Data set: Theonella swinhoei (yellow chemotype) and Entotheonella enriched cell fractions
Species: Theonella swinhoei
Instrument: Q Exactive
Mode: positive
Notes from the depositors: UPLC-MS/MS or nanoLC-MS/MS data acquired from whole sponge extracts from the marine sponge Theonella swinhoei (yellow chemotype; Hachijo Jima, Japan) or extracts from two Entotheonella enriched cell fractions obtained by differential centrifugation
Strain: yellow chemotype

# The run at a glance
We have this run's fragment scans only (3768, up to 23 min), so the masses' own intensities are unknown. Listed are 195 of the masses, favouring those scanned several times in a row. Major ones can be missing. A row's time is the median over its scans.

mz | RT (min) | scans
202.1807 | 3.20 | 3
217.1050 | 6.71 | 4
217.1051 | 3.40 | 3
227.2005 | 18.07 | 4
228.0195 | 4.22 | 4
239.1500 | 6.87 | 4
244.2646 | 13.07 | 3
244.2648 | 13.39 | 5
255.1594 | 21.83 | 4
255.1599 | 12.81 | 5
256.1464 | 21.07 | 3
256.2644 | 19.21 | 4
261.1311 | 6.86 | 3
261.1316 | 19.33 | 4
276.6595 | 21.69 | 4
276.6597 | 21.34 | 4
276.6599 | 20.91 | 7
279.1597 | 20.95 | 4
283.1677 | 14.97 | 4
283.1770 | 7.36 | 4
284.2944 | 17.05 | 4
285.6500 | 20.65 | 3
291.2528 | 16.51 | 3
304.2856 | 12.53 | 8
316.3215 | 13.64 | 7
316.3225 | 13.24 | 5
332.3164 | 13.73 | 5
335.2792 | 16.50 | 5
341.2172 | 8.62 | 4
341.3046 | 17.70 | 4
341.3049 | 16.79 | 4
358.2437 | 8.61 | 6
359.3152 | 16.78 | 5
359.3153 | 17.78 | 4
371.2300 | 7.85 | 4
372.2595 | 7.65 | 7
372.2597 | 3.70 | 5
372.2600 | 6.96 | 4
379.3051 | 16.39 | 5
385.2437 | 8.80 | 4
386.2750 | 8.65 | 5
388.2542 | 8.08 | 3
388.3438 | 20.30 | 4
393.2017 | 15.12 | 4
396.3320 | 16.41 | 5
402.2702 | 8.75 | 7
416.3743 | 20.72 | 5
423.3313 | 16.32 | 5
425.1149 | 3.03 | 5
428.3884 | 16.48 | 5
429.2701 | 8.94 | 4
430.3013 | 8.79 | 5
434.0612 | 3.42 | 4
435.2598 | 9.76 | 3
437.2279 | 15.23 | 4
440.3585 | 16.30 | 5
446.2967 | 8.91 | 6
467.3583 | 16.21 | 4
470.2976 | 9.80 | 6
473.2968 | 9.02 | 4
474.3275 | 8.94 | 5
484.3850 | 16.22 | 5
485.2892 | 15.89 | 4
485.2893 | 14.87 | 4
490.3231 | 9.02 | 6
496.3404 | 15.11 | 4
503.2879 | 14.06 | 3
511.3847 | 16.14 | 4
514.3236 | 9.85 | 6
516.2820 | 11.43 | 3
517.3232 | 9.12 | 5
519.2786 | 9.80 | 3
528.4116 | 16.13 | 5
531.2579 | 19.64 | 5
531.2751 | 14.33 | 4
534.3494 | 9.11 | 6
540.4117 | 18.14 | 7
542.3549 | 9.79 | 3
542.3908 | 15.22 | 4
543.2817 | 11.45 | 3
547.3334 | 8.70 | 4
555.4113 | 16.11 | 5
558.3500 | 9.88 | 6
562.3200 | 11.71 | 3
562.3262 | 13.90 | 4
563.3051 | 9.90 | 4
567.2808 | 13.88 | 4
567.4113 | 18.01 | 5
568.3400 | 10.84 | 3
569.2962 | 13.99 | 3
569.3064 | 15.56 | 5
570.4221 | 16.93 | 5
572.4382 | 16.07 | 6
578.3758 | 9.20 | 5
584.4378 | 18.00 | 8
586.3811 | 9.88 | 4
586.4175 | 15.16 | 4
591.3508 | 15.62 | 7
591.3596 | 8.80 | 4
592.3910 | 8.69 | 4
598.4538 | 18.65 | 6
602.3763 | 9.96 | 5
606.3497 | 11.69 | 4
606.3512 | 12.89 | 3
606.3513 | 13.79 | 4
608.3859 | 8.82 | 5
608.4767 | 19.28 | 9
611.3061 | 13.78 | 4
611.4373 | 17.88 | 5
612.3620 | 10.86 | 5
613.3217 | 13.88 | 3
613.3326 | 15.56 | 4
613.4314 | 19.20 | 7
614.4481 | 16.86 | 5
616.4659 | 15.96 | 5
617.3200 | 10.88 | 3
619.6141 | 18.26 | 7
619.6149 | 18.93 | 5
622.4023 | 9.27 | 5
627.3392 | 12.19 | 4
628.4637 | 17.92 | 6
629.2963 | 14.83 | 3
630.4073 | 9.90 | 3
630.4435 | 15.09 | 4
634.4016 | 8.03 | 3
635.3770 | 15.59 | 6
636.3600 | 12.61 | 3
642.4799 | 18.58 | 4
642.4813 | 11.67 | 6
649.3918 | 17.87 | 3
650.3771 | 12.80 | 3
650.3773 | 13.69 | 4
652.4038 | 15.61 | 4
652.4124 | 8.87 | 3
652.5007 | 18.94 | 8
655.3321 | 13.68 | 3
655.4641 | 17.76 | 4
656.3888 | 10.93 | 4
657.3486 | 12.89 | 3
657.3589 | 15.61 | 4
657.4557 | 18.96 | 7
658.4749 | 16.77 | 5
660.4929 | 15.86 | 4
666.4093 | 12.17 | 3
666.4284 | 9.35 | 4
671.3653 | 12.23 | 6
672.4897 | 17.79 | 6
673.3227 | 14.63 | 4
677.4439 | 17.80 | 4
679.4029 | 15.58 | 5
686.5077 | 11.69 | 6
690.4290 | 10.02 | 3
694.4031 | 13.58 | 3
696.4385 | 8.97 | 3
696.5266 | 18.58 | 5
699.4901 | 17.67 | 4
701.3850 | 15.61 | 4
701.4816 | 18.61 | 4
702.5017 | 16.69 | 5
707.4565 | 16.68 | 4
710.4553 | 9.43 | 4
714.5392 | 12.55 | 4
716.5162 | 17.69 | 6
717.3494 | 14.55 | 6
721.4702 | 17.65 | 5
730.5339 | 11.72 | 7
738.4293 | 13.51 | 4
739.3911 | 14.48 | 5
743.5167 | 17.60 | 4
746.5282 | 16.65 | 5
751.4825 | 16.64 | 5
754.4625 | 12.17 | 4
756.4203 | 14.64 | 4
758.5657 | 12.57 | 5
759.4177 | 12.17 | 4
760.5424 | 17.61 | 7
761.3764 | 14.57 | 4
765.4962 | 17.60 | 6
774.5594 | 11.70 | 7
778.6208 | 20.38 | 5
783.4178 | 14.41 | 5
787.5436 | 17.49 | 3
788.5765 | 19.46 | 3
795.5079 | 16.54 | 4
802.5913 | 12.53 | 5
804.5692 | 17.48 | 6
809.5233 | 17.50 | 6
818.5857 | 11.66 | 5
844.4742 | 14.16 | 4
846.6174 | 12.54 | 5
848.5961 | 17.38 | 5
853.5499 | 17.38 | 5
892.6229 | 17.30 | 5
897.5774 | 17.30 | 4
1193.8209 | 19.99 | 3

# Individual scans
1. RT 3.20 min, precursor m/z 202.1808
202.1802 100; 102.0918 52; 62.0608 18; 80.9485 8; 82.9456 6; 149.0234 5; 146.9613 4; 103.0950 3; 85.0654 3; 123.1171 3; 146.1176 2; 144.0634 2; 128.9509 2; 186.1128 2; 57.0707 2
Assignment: Tentative: 4-Hydroxy-1-(2-hydroxyethyl)-2,2,6,6-tetramethylpiperidine (C11H23NO2, [M+H]+), C(O)CN1C(C)(C)CC(O)CC1(C)C, or a close isomer.
Annotated peaks:
  62.0608: C2H8NO+
  85.0654: C5H9O+
  102.0918: C5H12NO+
  123.1171: C9H15+
  146.1176: C7H16NO2+ (C4H8 lost)
  202.1802: C11H24NO2+ (precursor)

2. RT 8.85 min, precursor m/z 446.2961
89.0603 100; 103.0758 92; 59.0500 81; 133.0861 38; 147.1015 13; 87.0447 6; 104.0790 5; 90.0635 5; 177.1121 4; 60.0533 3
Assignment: Likely nonaethylene glycol monomethyl ether, COCCOCCOCCOCCOCCOCCOCCOCCOCCO (C19H40O10, [M+NH4]+). Confidence 0.74. Likely class: Organooxygen compounds.
Chance of each structure for C19H40O10 [M+NH4]+:
  nonaethylene glycol monomethyl ether, COCCOCCOCCOCCOCCOCCOCCOCCOCCO: 0.74
  other: 0.26
Annotated peaks:
  59.0500: C3H7O+
  87.0447: C4H7O2+
  89.0603: C4H9O2+
  103.0758: C5H11O2+ (*CCOCCOC)
  147.1015: C7H15O3+ (*CCOCCOCCOC)

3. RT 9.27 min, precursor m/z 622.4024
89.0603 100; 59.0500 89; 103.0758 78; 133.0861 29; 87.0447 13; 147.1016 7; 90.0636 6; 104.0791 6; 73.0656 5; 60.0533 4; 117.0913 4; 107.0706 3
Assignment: [M+NH4]+ of C27H56O14; best candidate, uncertain: COCCOCCOCCOCCOCCOCCOCCOCCOCCOCCOCCOCCOCCO. Confidence 0.65. Likely class: Organooxygen compounds.
Chance of each structure for C27H56O14 [M+NH4]+:
  COCCOCCOCCOCCOCCOCCOCCOCCOCCOCCOCCOCCOCCO: 0.65
  other: 0.35
Annotated peaks:
  59.0500: C3H7O+
  73.0656: C4H9O+
  87.0447: C4H7O2+
  89.0603: C4H9O2+
  103.0758: C5H11O2+
  147.1016: C7H15O3+

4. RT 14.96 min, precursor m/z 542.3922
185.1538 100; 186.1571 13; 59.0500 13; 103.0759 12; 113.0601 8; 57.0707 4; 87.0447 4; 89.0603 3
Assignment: Likely CCCCCCCCC(=O)OCCOCCOCCOCCOCCOCCOCCOCCOC (C26H52O10, [M+NH4]+). Confidence 0.73. Likely class: Fatty Acyls.
Chance of each structure for C26H52O10 [M+NH4]+:
  CCCCCCCCC(=O)OCCOCCOCCOCCOCCOCCOCCOCCOC: 0.73
  other: 0.27
Annotated peaks:
  59.0500: C3H7O+
  103.0759: C5H11O2+ (*CCOCCOC)
  113.0601: C6H9O2+
  185.1538: C11H21O2+ (*CCOC(=O)CCCCCCCC)

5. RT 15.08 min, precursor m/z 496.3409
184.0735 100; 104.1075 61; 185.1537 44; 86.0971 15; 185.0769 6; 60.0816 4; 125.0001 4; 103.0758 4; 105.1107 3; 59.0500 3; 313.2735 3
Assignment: Lipid: LPC 16:0 (C24H50NO7P, [M+H]+).
Annotated peaks:
  60.0816: C3H10N+
  86.0971: C5H12N+
  104.1075: C5H14NO+
  125.0001: C2H6O4P+
  184.0735: C5H15NO4P+
  185.1537: C11H21O2+

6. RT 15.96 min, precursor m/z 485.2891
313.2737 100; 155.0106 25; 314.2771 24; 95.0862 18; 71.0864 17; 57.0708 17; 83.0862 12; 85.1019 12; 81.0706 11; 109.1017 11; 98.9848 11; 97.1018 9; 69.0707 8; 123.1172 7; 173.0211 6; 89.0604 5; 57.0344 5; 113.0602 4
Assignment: Lipid LPG 16:0 (C22H45O9P, [M+H]+); chains and positions are not fixed. Confidence 0.92.
Annotated peaks:
  57.0344: C3H5O+
  57.0708: C4H9+
  69.0707: C5H9+
  71.0864: C5H11+
  81.0706: C6H9+
  83.0862: C6H11+
  85.1019: C6H13+
  89.0604: C4H9O2+
  95.0862: C7H11+
  97.1018: C7H13+
  98.9848: H4O4P+
  109.1017: C8H13+
  123.1172: C9H15+
  155.0106: C3H8O5P+
  173.0211: C3H10O6P+
  313.2737: C19H37O3+

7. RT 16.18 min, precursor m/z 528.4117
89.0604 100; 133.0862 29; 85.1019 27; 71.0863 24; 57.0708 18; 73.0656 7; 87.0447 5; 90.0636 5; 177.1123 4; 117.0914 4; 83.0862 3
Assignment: Tentatively CCCCCCCCCCOCCOCCOCCOCCOCCOCCOCCOCCO or a related isomer (C26H54O9, [M+NH4]+). Confidence 0.52. Likely class: Organooxygen compounds.
Annotated peaks:
  57.0708: C4H9+
  71.0863: C5H11+
  73.0656: C4H9O+
  85.1019: C6H13+
  87.0447: C4H7O2+
  89.0604: C4H9O2+
  177.1123: C8H17O4+

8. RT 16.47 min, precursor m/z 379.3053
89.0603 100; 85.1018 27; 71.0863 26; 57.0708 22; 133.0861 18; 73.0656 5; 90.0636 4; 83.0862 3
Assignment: Tentatively 2-[2-[2-[2-(2-decoxyethoxy)ethoxy]ethoxy]ethoxy]ethanol, CCCCCCCCCCOCCOCCOCCOCCOCCO or a related isomer (C20H42O6, [M+H]+). Confidence 0.63. Likely class: Organooxygen compounds.
Annotated peaks:
  57.0708: C4H9+
  71.0863: C5H11+
  73.0656: C4H9O+
  85.1018: C6H13+
  89.0603: C4H9O2+

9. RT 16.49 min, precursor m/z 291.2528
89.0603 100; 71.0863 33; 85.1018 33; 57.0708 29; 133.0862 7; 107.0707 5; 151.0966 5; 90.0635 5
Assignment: Tentatively 2-[2-(2-decoxyethoxy)ethoxy]ethanol, CCCCCCCCCCOCCOCCOCCO or a related isomer (C16H34O4, [M+H]+). Confidence 0.54. Likely class: Organooxygen compounds.
Annotated peaks:
  57.0708: C4H9+
  71.0863: C5H11+
  85.1018: C6H13+
  107.0707: C4H11O3+
  151.0966: C6H15O4+

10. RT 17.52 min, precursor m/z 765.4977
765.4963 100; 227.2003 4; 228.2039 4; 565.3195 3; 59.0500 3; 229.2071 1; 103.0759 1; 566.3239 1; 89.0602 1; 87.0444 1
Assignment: Tentatively CCCCCCCCCCCC(=O)OCCOCCOCCOCCOCCOCCOCCOCCOCCOCCOCCOCCOC or a related isomer (C37H74O14, [M+Na]+). Confidence 0.63. Likely class: Fatty Acyls. Another ion of the same compound would help confirm this.
Annotated peaks:
  59.0500: C3H7O+
  87.0444: C4H7O2+
  89.0602: C4H9O2+
  103.0759: C5H11O2+
  227.2003: C14H27O2+
  565.3195: C25H50NaO12+
  765.4963: C37H74NaO14+ (precursor)

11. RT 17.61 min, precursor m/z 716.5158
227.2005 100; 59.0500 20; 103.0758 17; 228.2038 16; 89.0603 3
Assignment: Tentatively CCCCCCCCCCCC(=O)OCCOCCOCCOCCOCCOCCOCCOCCOCCOCCOCCOC or a related isomer (C35H70O13, [M+NH4]+). Confidence 0.51.
Annotated peaks:
  59.0500: C3H7O+
  103.0758: C5H11O2+
  227.2005: C14H27O2+

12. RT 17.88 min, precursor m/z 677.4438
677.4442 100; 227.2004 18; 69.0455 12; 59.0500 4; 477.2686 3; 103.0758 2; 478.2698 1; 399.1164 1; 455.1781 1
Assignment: Tentatively CCCCCCCCCCCC(=O)OCCOCCOCCOCCOCCOCCOCCOCCOCCOCCOC or a related isomer (C33H66O12, [M+Na]+). Another ion of the same compound would help confirm this. Confidence 0.63.
Annotated peaks:
  59.0500: C3H7O+
  103.0758: C5H11O2+
  227.2004: C14H27O2+
  477.2686: C21H42NaO10+
  677.4442: C33H66NaO12+ (precursor)

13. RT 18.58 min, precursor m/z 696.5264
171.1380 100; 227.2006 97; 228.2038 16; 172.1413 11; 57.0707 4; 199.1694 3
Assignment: Tentatively CCCCCCCCCCCC(=O)OCCOCCOCCOCCOCCOCCOCCOCCOC(=O)CCCCCCC or a related isomer (C36H70O11, [M+NH4]+). Confidence 0.59. Likely class: Fatty Acyls.
Annotated peaks:
  171.1380: C10H19O2+
  227.2006: C14H27O2+

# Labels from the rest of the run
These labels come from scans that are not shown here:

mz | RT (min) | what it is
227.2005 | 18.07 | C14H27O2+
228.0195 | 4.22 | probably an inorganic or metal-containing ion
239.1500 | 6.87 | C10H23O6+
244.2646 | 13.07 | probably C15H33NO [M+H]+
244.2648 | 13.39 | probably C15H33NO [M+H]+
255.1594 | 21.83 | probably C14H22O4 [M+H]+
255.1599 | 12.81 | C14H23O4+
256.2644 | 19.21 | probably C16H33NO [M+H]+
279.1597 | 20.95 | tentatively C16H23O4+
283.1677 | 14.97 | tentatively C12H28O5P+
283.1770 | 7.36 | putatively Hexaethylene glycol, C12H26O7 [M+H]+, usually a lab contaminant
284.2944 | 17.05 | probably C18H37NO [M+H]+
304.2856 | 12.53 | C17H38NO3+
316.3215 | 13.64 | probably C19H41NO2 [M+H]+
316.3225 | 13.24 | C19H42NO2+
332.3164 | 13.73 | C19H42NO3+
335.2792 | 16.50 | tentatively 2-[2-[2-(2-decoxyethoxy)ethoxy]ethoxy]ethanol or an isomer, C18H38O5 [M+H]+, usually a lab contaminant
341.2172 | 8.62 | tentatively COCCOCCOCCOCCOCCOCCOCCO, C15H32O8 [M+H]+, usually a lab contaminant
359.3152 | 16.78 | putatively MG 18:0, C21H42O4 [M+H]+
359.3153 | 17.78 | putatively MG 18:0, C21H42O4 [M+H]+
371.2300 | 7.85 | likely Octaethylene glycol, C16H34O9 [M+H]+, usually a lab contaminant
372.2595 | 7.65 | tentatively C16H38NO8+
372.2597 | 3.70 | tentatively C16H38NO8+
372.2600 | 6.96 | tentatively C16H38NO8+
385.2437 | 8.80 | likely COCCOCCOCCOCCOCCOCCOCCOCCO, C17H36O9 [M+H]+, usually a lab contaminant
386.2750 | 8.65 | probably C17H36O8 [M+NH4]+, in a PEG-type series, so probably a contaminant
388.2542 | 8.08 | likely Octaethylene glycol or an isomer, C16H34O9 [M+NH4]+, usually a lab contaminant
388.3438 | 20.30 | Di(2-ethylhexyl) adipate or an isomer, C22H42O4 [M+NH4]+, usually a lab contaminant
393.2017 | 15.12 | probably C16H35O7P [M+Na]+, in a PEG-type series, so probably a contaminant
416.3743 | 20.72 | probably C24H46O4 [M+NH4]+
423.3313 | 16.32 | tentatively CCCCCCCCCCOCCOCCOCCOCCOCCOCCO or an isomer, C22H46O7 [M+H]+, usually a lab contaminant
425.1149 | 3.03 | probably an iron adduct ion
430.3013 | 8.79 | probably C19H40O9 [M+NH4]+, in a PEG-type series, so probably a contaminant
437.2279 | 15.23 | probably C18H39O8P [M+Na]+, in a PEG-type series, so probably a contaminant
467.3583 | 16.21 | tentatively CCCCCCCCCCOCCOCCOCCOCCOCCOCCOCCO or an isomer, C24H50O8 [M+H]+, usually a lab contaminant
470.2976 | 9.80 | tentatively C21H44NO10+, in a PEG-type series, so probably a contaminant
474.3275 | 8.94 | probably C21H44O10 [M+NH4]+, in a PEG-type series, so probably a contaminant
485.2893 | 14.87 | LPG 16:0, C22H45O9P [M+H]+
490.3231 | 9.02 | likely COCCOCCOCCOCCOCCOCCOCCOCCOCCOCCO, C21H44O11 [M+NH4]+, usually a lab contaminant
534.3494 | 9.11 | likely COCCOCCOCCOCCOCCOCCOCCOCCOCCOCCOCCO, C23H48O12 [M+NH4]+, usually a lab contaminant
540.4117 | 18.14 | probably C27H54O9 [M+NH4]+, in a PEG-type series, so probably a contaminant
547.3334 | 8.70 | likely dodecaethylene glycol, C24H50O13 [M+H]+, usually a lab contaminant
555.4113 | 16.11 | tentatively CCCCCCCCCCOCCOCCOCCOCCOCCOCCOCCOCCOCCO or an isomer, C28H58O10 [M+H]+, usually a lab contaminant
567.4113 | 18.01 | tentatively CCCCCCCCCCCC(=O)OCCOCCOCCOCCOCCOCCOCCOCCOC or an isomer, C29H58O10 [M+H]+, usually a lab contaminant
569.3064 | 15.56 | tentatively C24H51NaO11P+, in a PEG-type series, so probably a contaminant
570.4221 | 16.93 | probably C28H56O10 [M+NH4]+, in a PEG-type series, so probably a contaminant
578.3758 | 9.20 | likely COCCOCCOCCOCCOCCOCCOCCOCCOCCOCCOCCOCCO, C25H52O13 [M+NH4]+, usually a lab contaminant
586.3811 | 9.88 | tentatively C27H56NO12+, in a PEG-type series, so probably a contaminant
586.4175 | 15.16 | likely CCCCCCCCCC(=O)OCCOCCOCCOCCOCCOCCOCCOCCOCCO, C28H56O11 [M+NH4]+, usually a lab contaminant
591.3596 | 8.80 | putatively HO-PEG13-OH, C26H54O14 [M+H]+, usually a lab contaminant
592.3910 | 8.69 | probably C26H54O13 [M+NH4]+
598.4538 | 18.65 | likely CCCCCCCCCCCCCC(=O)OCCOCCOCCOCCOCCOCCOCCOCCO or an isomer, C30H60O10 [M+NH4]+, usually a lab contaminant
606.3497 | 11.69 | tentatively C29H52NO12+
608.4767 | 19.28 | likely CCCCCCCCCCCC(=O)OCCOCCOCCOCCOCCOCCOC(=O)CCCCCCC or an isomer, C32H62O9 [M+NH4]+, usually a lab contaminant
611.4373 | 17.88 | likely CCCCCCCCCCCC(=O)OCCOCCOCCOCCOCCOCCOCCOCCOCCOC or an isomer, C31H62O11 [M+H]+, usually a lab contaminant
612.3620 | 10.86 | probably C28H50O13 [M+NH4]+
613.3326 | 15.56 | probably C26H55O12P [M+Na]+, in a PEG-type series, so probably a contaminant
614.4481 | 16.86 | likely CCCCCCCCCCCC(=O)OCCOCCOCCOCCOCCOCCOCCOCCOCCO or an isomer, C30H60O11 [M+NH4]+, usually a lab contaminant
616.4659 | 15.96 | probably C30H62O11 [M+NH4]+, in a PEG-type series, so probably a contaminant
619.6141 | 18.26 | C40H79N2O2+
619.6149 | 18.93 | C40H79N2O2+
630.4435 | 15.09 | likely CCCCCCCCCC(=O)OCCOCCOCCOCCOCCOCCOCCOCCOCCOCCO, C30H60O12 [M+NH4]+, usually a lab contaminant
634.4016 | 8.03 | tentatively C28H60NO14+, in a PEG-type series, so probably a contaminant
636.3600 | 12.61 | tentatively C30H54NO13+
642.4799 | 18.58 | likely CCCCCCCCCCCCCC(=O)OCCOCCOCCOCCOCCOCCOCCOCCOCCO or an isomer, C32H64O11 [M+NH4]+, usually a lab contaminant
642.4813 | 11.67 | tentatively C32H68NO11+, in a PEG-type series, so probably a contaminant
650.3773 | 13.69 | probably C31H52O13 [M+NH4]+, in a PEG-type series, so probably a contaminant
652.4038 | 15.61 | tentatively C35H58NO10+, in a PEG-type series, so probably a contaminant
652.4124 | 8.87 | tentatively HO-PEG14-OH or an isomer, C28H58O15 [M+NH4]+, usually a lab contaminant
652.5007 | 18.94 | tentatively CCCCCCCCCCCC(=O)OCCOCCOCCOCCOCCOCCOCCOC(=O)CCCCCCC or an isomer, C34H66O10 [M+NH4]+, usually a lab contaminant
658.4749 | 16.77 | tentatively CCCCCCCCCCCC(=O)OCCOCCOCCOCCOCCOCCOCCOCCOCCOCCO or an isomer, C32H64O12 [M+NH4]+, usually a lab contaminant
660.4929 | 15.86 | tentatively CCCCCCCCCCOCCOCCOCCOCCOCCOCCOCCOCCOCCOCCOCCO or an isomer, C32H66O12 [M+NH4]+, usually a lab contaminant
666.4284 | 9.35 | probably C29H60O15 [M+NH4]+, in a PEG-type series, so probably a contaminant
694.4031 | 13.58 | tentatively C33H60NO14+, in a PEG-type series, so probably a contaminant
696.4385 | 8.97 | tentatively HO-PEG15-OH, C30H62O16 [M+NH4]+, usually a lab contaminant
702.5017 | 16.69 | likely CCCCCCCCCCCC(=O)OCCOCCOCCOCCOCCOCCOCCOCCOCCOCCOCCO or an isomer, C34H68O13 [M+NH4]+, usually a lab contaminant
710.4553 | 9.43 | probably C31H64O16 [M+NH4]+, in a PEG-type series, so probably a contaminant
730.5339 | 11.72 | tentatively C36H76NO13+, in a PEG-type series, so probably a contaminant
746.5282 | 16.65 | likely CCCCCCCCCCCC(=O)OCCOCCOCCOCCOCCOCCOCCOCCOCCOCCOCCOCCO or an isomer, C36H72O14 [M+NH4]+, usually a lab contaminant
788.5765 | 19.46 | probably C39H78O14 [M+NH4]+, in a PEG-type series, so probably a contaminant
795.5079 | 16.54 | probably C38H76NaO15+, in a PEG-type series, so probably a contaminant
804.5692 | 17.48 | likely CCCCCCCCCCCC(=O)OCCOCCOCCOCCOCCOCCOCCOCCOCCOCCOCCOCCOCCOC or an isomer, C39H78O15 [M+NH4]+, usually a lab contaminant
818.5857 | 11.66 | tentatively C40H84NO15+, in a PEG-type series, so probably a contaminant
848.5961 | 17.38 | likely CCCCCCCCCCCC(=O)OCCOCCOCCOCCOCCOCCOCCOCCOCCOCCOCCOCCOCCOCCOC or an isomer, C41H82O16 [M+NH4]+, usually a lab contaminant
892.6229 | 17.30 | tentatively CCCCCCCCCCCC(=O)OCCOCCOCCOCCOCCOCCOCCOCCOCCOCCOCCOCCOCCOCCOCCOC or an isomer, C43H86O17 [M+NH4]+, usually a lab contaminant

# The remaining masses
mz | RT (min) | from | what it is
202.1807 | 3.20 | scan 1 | tentatively 4-Hydroxy-1-(2-hydroxyethyl)-2,2,6,6-tetramethylpiperidine or an isomer, C11H23NO2 [M+H]+, usually a lab contaminant
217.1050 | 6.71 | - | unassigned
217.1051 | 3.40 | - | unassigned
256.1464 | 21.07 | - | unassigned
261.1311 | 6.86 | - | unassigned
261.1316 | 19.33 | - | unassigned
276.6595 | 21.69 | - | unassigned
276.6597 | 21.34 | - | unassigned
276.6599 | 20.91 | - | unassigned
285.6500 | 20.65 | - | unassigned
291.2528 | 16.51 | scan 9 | tentatively 2-[2-(2-decoxyethoxy)ethoxy]ethanol or an isomer, C16H34O4 [M+H]+, usually a lab contaminant
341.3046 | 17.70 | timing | probably [M+H-H2O]+ of the molecule that gives 359.3153 (putatively MG 18:0)
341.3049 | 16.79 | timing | probably [M+H-H2O]+ of the molecule that gives 359.3152 (putatively MG 18:0)
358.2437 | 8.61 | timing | probably [M+NH4]+ of the molecule that gives 341.2172 (tentatively COCCOCCOCCOCCOCCOCCOCCO), usually a lab contaminant
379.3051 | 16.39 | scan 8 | tentatively 2-[2-[2-[2-(2-decoxyethoxy)ethoxy]ethoxy]ethoxy]ethanol or an isomer, C20H42O6 [M+H]+, usually a lab contaminant
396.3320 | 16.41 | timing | probably [M+NH4]+ of the molecule that gives 379.3051 (C20H42O6), usually a lab contaminant
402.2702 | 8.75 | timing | probably [M+NH4]+ of the molecule that gives 385.2437 (likely COCCOCCOCCOCCOCCOCCOCCOCCO), usually a lab contaminant
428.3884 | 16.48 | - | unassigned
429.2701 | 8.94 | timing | probably [M+H]+ of the molecule that gives 446.2967 (likely nonaethylene glycol monomethyl ether), usually a lab contaminant
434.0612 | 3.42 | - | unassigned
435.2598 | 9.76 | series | likely a PEG-type polymer or detergent, in a series with steps of C2H4O
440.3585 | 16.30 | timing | probably [M+NH4]+ of the molecule that gives 423.3313 (tentatively CCCCCCCCCCOCCOCCOCCOCCOCCOCCO or an isomer), usually a lab contaminant
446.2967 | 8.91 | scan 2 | likely nonaethylene glycol monomethyl ether, C19H40O10 [M+NH4]+, usually a lab contaminant
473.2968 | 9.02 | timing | probably [M+H]+ of the molecule that gives 490.3231 (likely COCCOCCOCCOCCOCCOCCOCCOCCOCCOCCO), usually a lab contaminant
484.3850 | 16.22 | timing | probably [M+NH4]+ of the molecule that gives 467.3583 (tentatively CCCCCCCCCCOCCOCCOCCOCCOCCOCCOCCO or an isomer), usually a lab contaminant
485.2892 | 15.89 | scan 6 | LPG 16:0, C22H45O9P [M+H]+
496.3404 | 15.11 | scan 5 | LPC 16:0, C24H50NO7P [M+H]+
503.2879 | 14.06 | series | likely a PEG-type polymer or detergent, in a series with steps of C2H4O
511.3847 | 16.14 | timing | probably [M+H]+ of the molecule that gives 528.4116 (tentatively CCCCCCCCCCOCCOCCOCCOCCOCCOCCOCCOCCO or an isomer), usually a lab contaminant
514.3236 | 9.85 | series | likely a PEG-type polymer or detergent, in a series with steps of C2H4O
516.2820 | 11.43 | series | likely a PEG-type polymer or detergent, in a series with steps of C2H4O
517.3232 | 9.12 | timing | probably [M+H]+ of the molecule that gives 534.3494 (likely COCCOCCOCCOCCOCCOCCOCCOCCOCCOCCOCCO), usually a lab contaminant
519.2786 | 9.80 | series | likely a PEG-type polymer or detergent, in a series with steps of C2H4O
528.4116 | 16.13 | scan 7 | tentatively CCCCCCCCCCOCCOCCOCCOCCOCCOCCOCCOCCO or an isomer, C26H54O9 [M+NH4]+, usually a lab contaminant
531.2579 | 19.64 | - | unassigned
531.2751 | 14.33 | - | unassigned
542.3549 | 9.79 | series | likely a PEG-type polymer or detergent, in a series with steps of C2H4O
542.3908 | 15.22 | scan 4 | likely CCCCCCCCC(=O)OCCOCCOCCOCCOCCOCCOCCOCCOC, C26H52O10 [M+NH4]+, usually a lab contaminant
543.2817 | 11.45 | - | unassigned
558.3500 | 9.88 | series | likely a PEG-type polymer or detergent, in a series with steps of C2H4O
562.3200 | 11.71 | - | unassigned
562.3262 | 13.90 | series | likely a PEG-type polymer or detergent, in a series with steps of C2H4O
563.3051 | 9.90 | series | likely a PEG-type polymer or detergent, in a series with steps of C2H4O
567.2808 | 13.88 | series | likely a PEG-type polymer or detergent, in a series with steps of C2H4O
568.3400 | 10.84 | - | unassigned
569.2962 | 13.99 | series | likely a PEG-type polymer or detergent, in a series with steps of C2H4O
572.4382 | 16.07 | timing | probably [M+NH4]+ of the molecule that gives 555.4113 (tentatively CCCCCCCCCCOCCOCCOCCOCCOCCOCCOCCOCCOCCO or an isomer), usually a lab contaminant
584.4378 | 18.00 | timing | probably [M+NH4]+ of the molecule that gives 567.4113 (tentatively CCCCCCCCCCCC(=O)OCCOCCOCCOCCOCCOCCOCCOCCOC or an isomer), usually a lab contaminant
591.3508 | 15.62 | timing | probably [M+H]+ of the molecule that gives 613.3326 (C26H55O12P), in a PEG-type series, so probably a contaminant
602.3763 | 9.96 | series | likely a PEG-type polymer or detergent, in a series with steps of C2H4O
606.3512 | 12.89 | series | likely a PEG-type polymer or detergent, in a series with steps of C2H4O
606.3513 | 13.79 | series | likely a PEG-type polymer or detergent, in a series with steps of C2H4O
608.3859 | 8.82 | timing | probably [M+NH4]+ of the molecule that gives 591.3596 (putatively HO-PEG13-OH), usually a lab contaminant
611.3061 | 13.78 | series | likely a PEG-type polymer or detergent, in a series with steps of C2H4O
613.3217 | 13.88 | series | likely a PEG-type polymer or detergent, in a series with steps of C2H4O
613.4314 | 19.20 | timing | probably [M+Na]+ of the molecule that gives 608.4767 (C32H62O9), usually a lab contaminant
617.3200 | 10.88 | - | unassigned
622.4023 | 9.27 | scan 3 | tentatively COCCOCCOCCOCCOCCOCCOCCOCCOCCOCCOCCOCCOCCO, C27H56O14 [M+NH4]+, usually a lab contaminant
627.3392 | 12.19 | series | likely a PEG-type polymer or detergent, in a series with steps of C2H4O
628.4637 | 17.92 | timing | probably [M+NH4]+ of the molecule that gives 611.4373 (C31H62O11), usually a lab contaminant
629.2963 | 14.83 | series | likely a PEG-type polymer or detergent, in a series with steps of C2H4O
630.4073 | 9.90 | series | likely a PEG-type polymer or detergent, in a series with steps of C2H4O
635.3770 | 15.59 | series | likely a PEG-type polymer or detergent, in a series with steps of C2H4O
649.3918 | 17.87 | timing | probably [M+K]+ of the molecule that gives 611.4373 (C31H62O11), usually a lab contaminant
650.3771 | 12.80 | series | likely a PEG-type polymer or detergent, in a series with steps of C2H4O
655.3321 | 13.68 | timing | probably [M+Na]+ of the molecule that gives 650.3773 (C31H52O13), in a PEG-type series, so probably a contaminant
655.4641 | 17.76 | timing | probably [M+H]+ of the molecule that gives 677.4439 (C33H66O12), usually a lab contaminant
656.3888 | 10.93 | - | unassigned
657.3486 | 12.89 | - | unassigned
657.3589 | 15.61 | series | likely a PEG-type polymer or detergent, in a series with steps of C2H4O
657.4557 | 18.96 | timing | probably [M+Na]+ of the molecule that gives 652.5007 (C34H66O10), usually a lab contaminant
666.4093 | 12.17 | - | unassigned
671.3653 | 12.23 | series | likely a PEG-type polymer or detergent, in a series with steps of C2H4O
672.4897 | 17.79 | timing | probably [M+NH4]+ of the molecule that gives 677.4439 (C33H66O12), usually a lab contaminant
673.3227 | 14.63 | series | likely a PEG-type polymer or detergent, in a series with steps of C2H4O
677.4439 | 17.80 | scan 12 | tentatively CCCCCCCCCCCC(=O)OCCOCCOCCOCCOCCOCCOCCOCCOCCOCCOC or an isomer, C33H66O12 [M+Na]+, usually a lab contaminant
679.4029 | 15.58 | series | likely a PEG-type polymer or detergent, in a series with steps of C2H4O
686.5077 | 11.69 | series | likely a PEG-type polymer or detergent, in a series with steps of C2H4O
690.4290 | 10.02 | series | likely a PEG-type polymer or detergent, in a series with steps of C2H4O
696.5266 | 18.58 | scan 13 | tentatively CCCCCCCCCCCC(=O)OCCOCCOCCOCCOCCOCCOCCOCCOC(=O)CCCCCCC or an isomer, C36H70O11 [M+NH4]+, usually a lab contaminant
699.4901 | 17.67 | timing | probably [M+H]+ of the molecule that gives 716.5162 (C35H70O13), usually a lab contaminant
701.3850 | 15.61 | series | likely a PEG-type polymer or detergent, in a series with steps of C2H4O
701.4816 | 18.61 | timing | probably [M+Na]+ of the molecule that gives 696.5266 (C36H70O11), usually a lab contaminant
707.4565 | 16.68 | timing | probably [M+Na]+ of the molecule that gives 702.5017 (C34H68O13), usually a lab contaminant
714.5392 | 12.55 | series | likely a PEG-type polymer or detergent, in a series with steps of C2H4O
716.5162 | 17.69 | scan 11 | tentatively CCCCCCCCCCCC(=O)OCCOCCOCCOCCOCCOCCOCCOCCOCCOCCOCCOC or an isomer, C35H70O13 [M+NH4]+, usually a lab contaminant
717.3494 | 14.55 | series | likely a PEG-type polymer or detergent, in a series with steps of C2H4O
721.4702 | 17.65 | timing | probably [M+Na]+ of the molecule that gives 716.5162 (C35H70O13), usually a lab contaminant
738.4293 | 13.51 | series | likely a PEG-type polymer or detergent, in a series with steps of C2H4O
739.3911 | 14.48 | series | likely a PEG-type polymer or detergent, in a series with steps of C2H4O
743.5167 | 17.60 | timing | probably [M+H]+ of the molecule that gives 765.4962 (C37H74O14), usually a lab contaminant
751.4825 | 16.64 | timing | probably [M+Na]+ of the molecule that gives 746.5282 (C36H72O14), usually a lab contaminant
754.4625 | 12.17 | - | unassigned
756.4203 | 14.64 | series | likely a PEG-type polymer or detergent, in a series with steps of C2H4O
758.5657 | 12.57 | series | likely a PEG-type polymer or detergent, in a series with steps of C2H4O
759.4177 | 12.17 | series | likely a PEG-type polymer or detergent, in a series with steps of C2H4O
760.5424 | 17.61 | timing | probably [M+NH4]+ of the molecule that gives 765.4962 (C37H74O14), usually a lab contaminant
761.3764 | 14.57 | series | likely a PEG-type polymer or detergent, in a series with steps of C2H4O
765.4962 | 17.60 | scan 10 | tentatively CCCCCCCCCCCC(=O)OCCOCCOCCOCCOCCOCCOCCOCCOCCOCCOCCOCCOC or an isomer, C37H74O14 [M+Na]+, usually a lab contaminant
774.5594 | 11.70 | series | likely a PEG-type polymer or detergent, in a series with steps of C2H4O
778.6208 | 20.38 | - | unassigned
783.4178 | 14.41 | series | likely a PEG-type polymer or detergent, in a series with steps of C2H4O
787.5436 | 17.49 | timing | probably [M+H]+ of the molecule that gives 804.5692 (C39H78O15), usually a lab contaminant
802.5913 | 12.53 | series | likely a PEG-type polymer or detergent, in a series with steps of C2H4O
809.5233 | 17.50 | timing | probably [M+Na]+ of the molecule that gives 804.5692 (C39H78O15), usually a lab contaminant
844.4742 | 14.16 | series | likely a PEG-type polymer or detergent, in a series with steps of C2H4O
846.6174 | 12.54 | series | likely a PEG-type polymer or detergent, in a series with steps of C2H4O
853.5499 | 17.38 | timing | probably [M+Na]+ of the molecule that gives 848.5961 (C41H82O16), usually a lab contaminant
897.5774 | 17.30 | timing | probably [M+Na]+ of the molecule that gives 892.6229 (C43H86O17), usually a lab contaminant
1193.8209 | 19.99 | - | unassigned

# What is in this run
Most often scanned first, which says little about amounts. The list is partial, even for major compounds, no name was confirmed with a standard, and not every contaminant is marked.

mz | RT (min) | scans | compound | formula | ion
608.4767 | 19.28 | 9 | likely CCCCCCCCCCCC(=O)OCCOCCOCCOCCOCCOCCOC(=O)CCCCCCC or an isomer, usually a lab contaminant | C32H62O9 | [M+NH4]+
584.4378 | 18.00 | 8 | tentatively CCCCCCCCCCCC(=O)OCCOCCOCCOCCOCCOCCOCCOCCOC or an isomer, usually a lab contaminant | C29H58O10 | probably [M+NH4]+
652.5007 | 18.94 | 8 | tentatively CCCCCCCCCCCC(=O)OCCOCCOCCOCCOCCOCCOCCOC(=O)CCCCCCC or an isomer, usually a lab contaminant | C34H66O10 | [M+NH4]+
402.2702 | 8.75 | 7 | likely COCCOCCOCCOCCOCCOCCOCCOCCO, usually a lab contaminant | C17H36O9 | probably [M+NH4]+
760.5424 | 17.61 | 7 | tentatively CCCCCCCCCCCC(=O)OCCOCCOCCOCCOCCOCCOCCOCCOCCOCCOCCOCCOC or an isomer, usually a lab contaminant | C37H74O14 | probably [M+NH4]+
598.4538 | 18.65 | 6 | likely CCCCCCCCCCCCCC(=O)OCCOCCOCCOCCOCCOCCOCCOCCO or an isomer, usually a lab contaminant | C30H60O10 | [M+NH4]+
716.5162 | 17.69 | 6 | tentatively CCCCCCCCCCCC(=O)OCCOCCOCCOCCOCCOCCOCCOCCOCCOCCOCCOC or an isomer, usually a lab contaminant | C35H70O13 | [M+NH4]+
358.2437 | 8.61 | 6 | tentatively COCCOCCOCCOCCOCCOCCOCCO, usually a lab contaminant | C15H32O8 | probably [M+NH4]+
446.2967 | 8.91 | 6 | likely nonaethylene glycol monomethyl ether, usually a lab contaminant | C19H40O10 | [M+NH4]+
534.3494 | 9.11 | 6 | likely COCCOCCOCCOCCOCCOCCOCCOCCOCCOCCOCCO, usually a lab contaminant | C23H48O12 | [M+NH4]+
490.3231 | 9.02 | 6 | likely COCCOCCOCCOCCOCCOCCOCCOCCOCCOCCO, usually a lab contaminant | C21H44O11 | [M+NH4]+
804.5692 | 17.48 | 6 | likely CCCCCCCCCCCC(=O)OCCOCCOCCOCCOCCOCCOCCOCCOCCOCCOCCOCCOCCOC or an isomer, usually a lab contaminant | C39H78O15 | [M+NH4]+
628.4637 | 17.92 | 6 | likely CCCCCCCCCCCC(=O)OCCOCCOCCOCCOCCOCCOCCOCCOCCOC or an isomer, usually a lab contaminant | C31H62O11 | probably [M+NH4]+
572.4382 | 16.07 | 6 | tentatively CCCCCCCCCCOCCOCCOCCOCCOCCOCCOCCOCCOCCO or an isomer, usually a lab contaminant | C28H58O10 | probably [M+NH4]+
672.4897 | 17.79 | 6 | tentatively CCCCCCCCCCCC(=O)OCCOCCOCCOCCOCCOCCOCCOCCOCCOCCOC or an isomer, usually a lab contaminant | C33H66O12 | probably [M+NH4]+
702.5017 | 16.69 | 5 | likely CCCCCCCCCCCC(=O)OCCOCCOCCOCCOCCOCCOCCOCCOCCOCCOCCO or an isomer, usually a lab contaminant | C34H68O13 | [M+NH4]+
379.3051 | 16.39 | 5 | tentatively 2-[2-[2-[2-(2-decoxyethoxy)ethoxy]ethoxy]ethoxy]ethanol or an isomer, usually a lab contaminant | C20H42O6 | [M+H]+
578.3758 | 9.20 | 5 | likely COCCOCCOCCOCCOCCOCCOCCOCCOCCOCCOCCOCCO, usually a lab contaminant | C25H52O13 | [M+NH4]+
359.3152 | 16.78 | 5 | putatively MG 18:0 | C21H42O4 | [M+H]+
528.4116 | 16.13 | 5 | tentatively CCCCCCCCCCOCCOCCOCCOCCOCCOCCOCCOCCO or an isomer, usually a lab contaminant | C26H54O9 | [M+NH4]+
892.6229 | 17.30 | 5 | tentatively CCCCCCCCCCCC(=O)OCCOCCOCCOCCOCCOCCOCCOCCOCCOCCOCCOCCOCCOCCOCCOC or an isomer, usually a lab contaminant | C43H86O17 | [M+NH4]+
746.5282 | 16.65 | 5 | likely CCCCCCCCCCCC(=O)OCCOCCOCCOCCOCCOCCOCCOCCOCCOCCOCCOCCO or an isomer, usually a lab contaminant | C36H72O14 | [M+NH4]+
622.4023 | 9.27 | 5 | tentatively COCCOCCOCCOCCOCCOCCOCCOCCOCCOCCOCCOCCOCCO, usually a lab contaminant | C27H56O14 | [M+NH4]+
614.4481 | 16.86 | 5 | likely CCCCCCCCCCCC(=O)OCCOCCOCCOCCOCCOCCOCCOCCOCCO or an isomer, usually a lab contaminant | C30H60O11 | [M+NH4]+
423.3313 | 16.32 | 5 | tentatively CCCCCCCCCCOCCOCCOCCOCCOCCOCCO or an isomer, usually a lab contaminant | C22H46O7 | [M+H]+
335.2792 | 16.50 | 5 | tentatively 2-[2-[2-(2-decoxyethoxy)ethoxy]ethoxy]ethanol or an isomer, usually a lab contaminant | C18H38O5 | [M+H]+
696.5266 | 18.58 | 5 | tentatively CCCCCCCCCCCC(=O)OCCOCCOCCOCCOCCOCCOCCOCCOC(=O)CCCCCCC or an isomer, usually a lab contaminant | C36H70O11 | [M+NH4]+
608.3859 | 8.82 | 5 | putatively HO-PEG13-OH, usually a lab contaminant | C26H54O14 | probably [M+NH4]+
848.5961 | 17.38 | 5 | likely CCCCCCCCCCCC(=O)OCCOCCOCCOCCOCCOCCOCCOCCOCCOCCOCCOCCOCCOCCOC or an isomer, usually a lab contaminant | C41H82O16 | [M+NH4]+
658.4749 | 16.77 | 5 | tentatively CCCCCCCCCCCC(=O)OCCOCCOCCOCCOCCOCCOCCOCCOCCOCCO or an isomer, usually a lab contaminant | C32H64O12 | [M+NH4]+
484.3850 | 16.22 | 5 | tentatively CCCCCCCCCCOCCOCCOCCOCCOCCOCCOCCO or an isomer, usually a lab contaminant | C24H50O8 | probably [M+NH4]+
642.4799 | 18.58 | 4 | likely CCCCCCCCCCCCCC(=O)OCCOCCOCCOCCOCCOCCOCCOCCOCCO or an isomer, usually a lab contaminant | C32H64O11 | [M+NH4]+
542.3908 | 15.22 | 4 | likely CCCCCCCCC(=O)OCCOCCOCCOCCOCCOCCOCCOCCOC, usually a lab contaminant | C26H52O10 | [M+NH4]+
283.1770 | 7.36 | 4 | putatively Hexaethylene glycol, usually a lab contaminant | C12H26O7 | [M+H]+
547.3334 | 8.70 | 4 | likely dodecaethylene glycol, usually a lab contaminant | C24H50O13 | [M+H]+
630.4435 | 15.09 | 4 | likely CCCCCCCCCC(=O)OCCOCCOCCOCCOCCOCCOCCOCCOCCOCCO, usually a lab contaminant | C30H60O12 | [M+NH4]+
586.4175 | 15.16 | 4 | likely CCCCCCCCCC(=O)OCCOCCOCCOCCOCCOCCOCCOCCOCCO, usually a lab contaminant | C28H56O11 | [M+NH4]+
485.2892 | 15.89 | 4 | LPG 16:0 | C22H45O9P | [M+H]+
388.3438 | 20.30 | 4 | Di(2-ethylhexyl) adipate or an isomer, usually a lab contaminant | C22H42O4 | [M+NH4]+
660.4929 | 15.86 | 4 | tentatively CCCCCCCCCCOCCOCCOCCOCCOCCOCCOCCOCCOCCOCCOCCO or an isomer, usually a lab contaminant | C32H66O12 | [M+NH4]+
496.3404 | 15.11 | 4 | LPC 16:0 | C24H50NO7P | [M+H]+
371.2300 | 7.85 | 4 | likely Octaethylene glycol, usually a lab contaminant | C16H34O9 | [M+H]+
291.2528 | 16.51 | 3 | tentatively 2-[2-(2-decoxyethoxy)ethoxy]ethanol or an isomer, usually a lab contaminant | C16H34O4 | [M+H]+
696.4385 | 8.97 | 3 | tentatively HO-PEG15-OH, usually a lab contaminant | C30H62O16 | [M+NH4]+
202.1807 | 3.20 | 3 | tentatively 4-Hydroxy-1-(2-hydroxyethyl)-2,2,6,6-tetramethylpiperidine or an isomer, usually a lab contaminant | C11H23NO2 | [M+H]+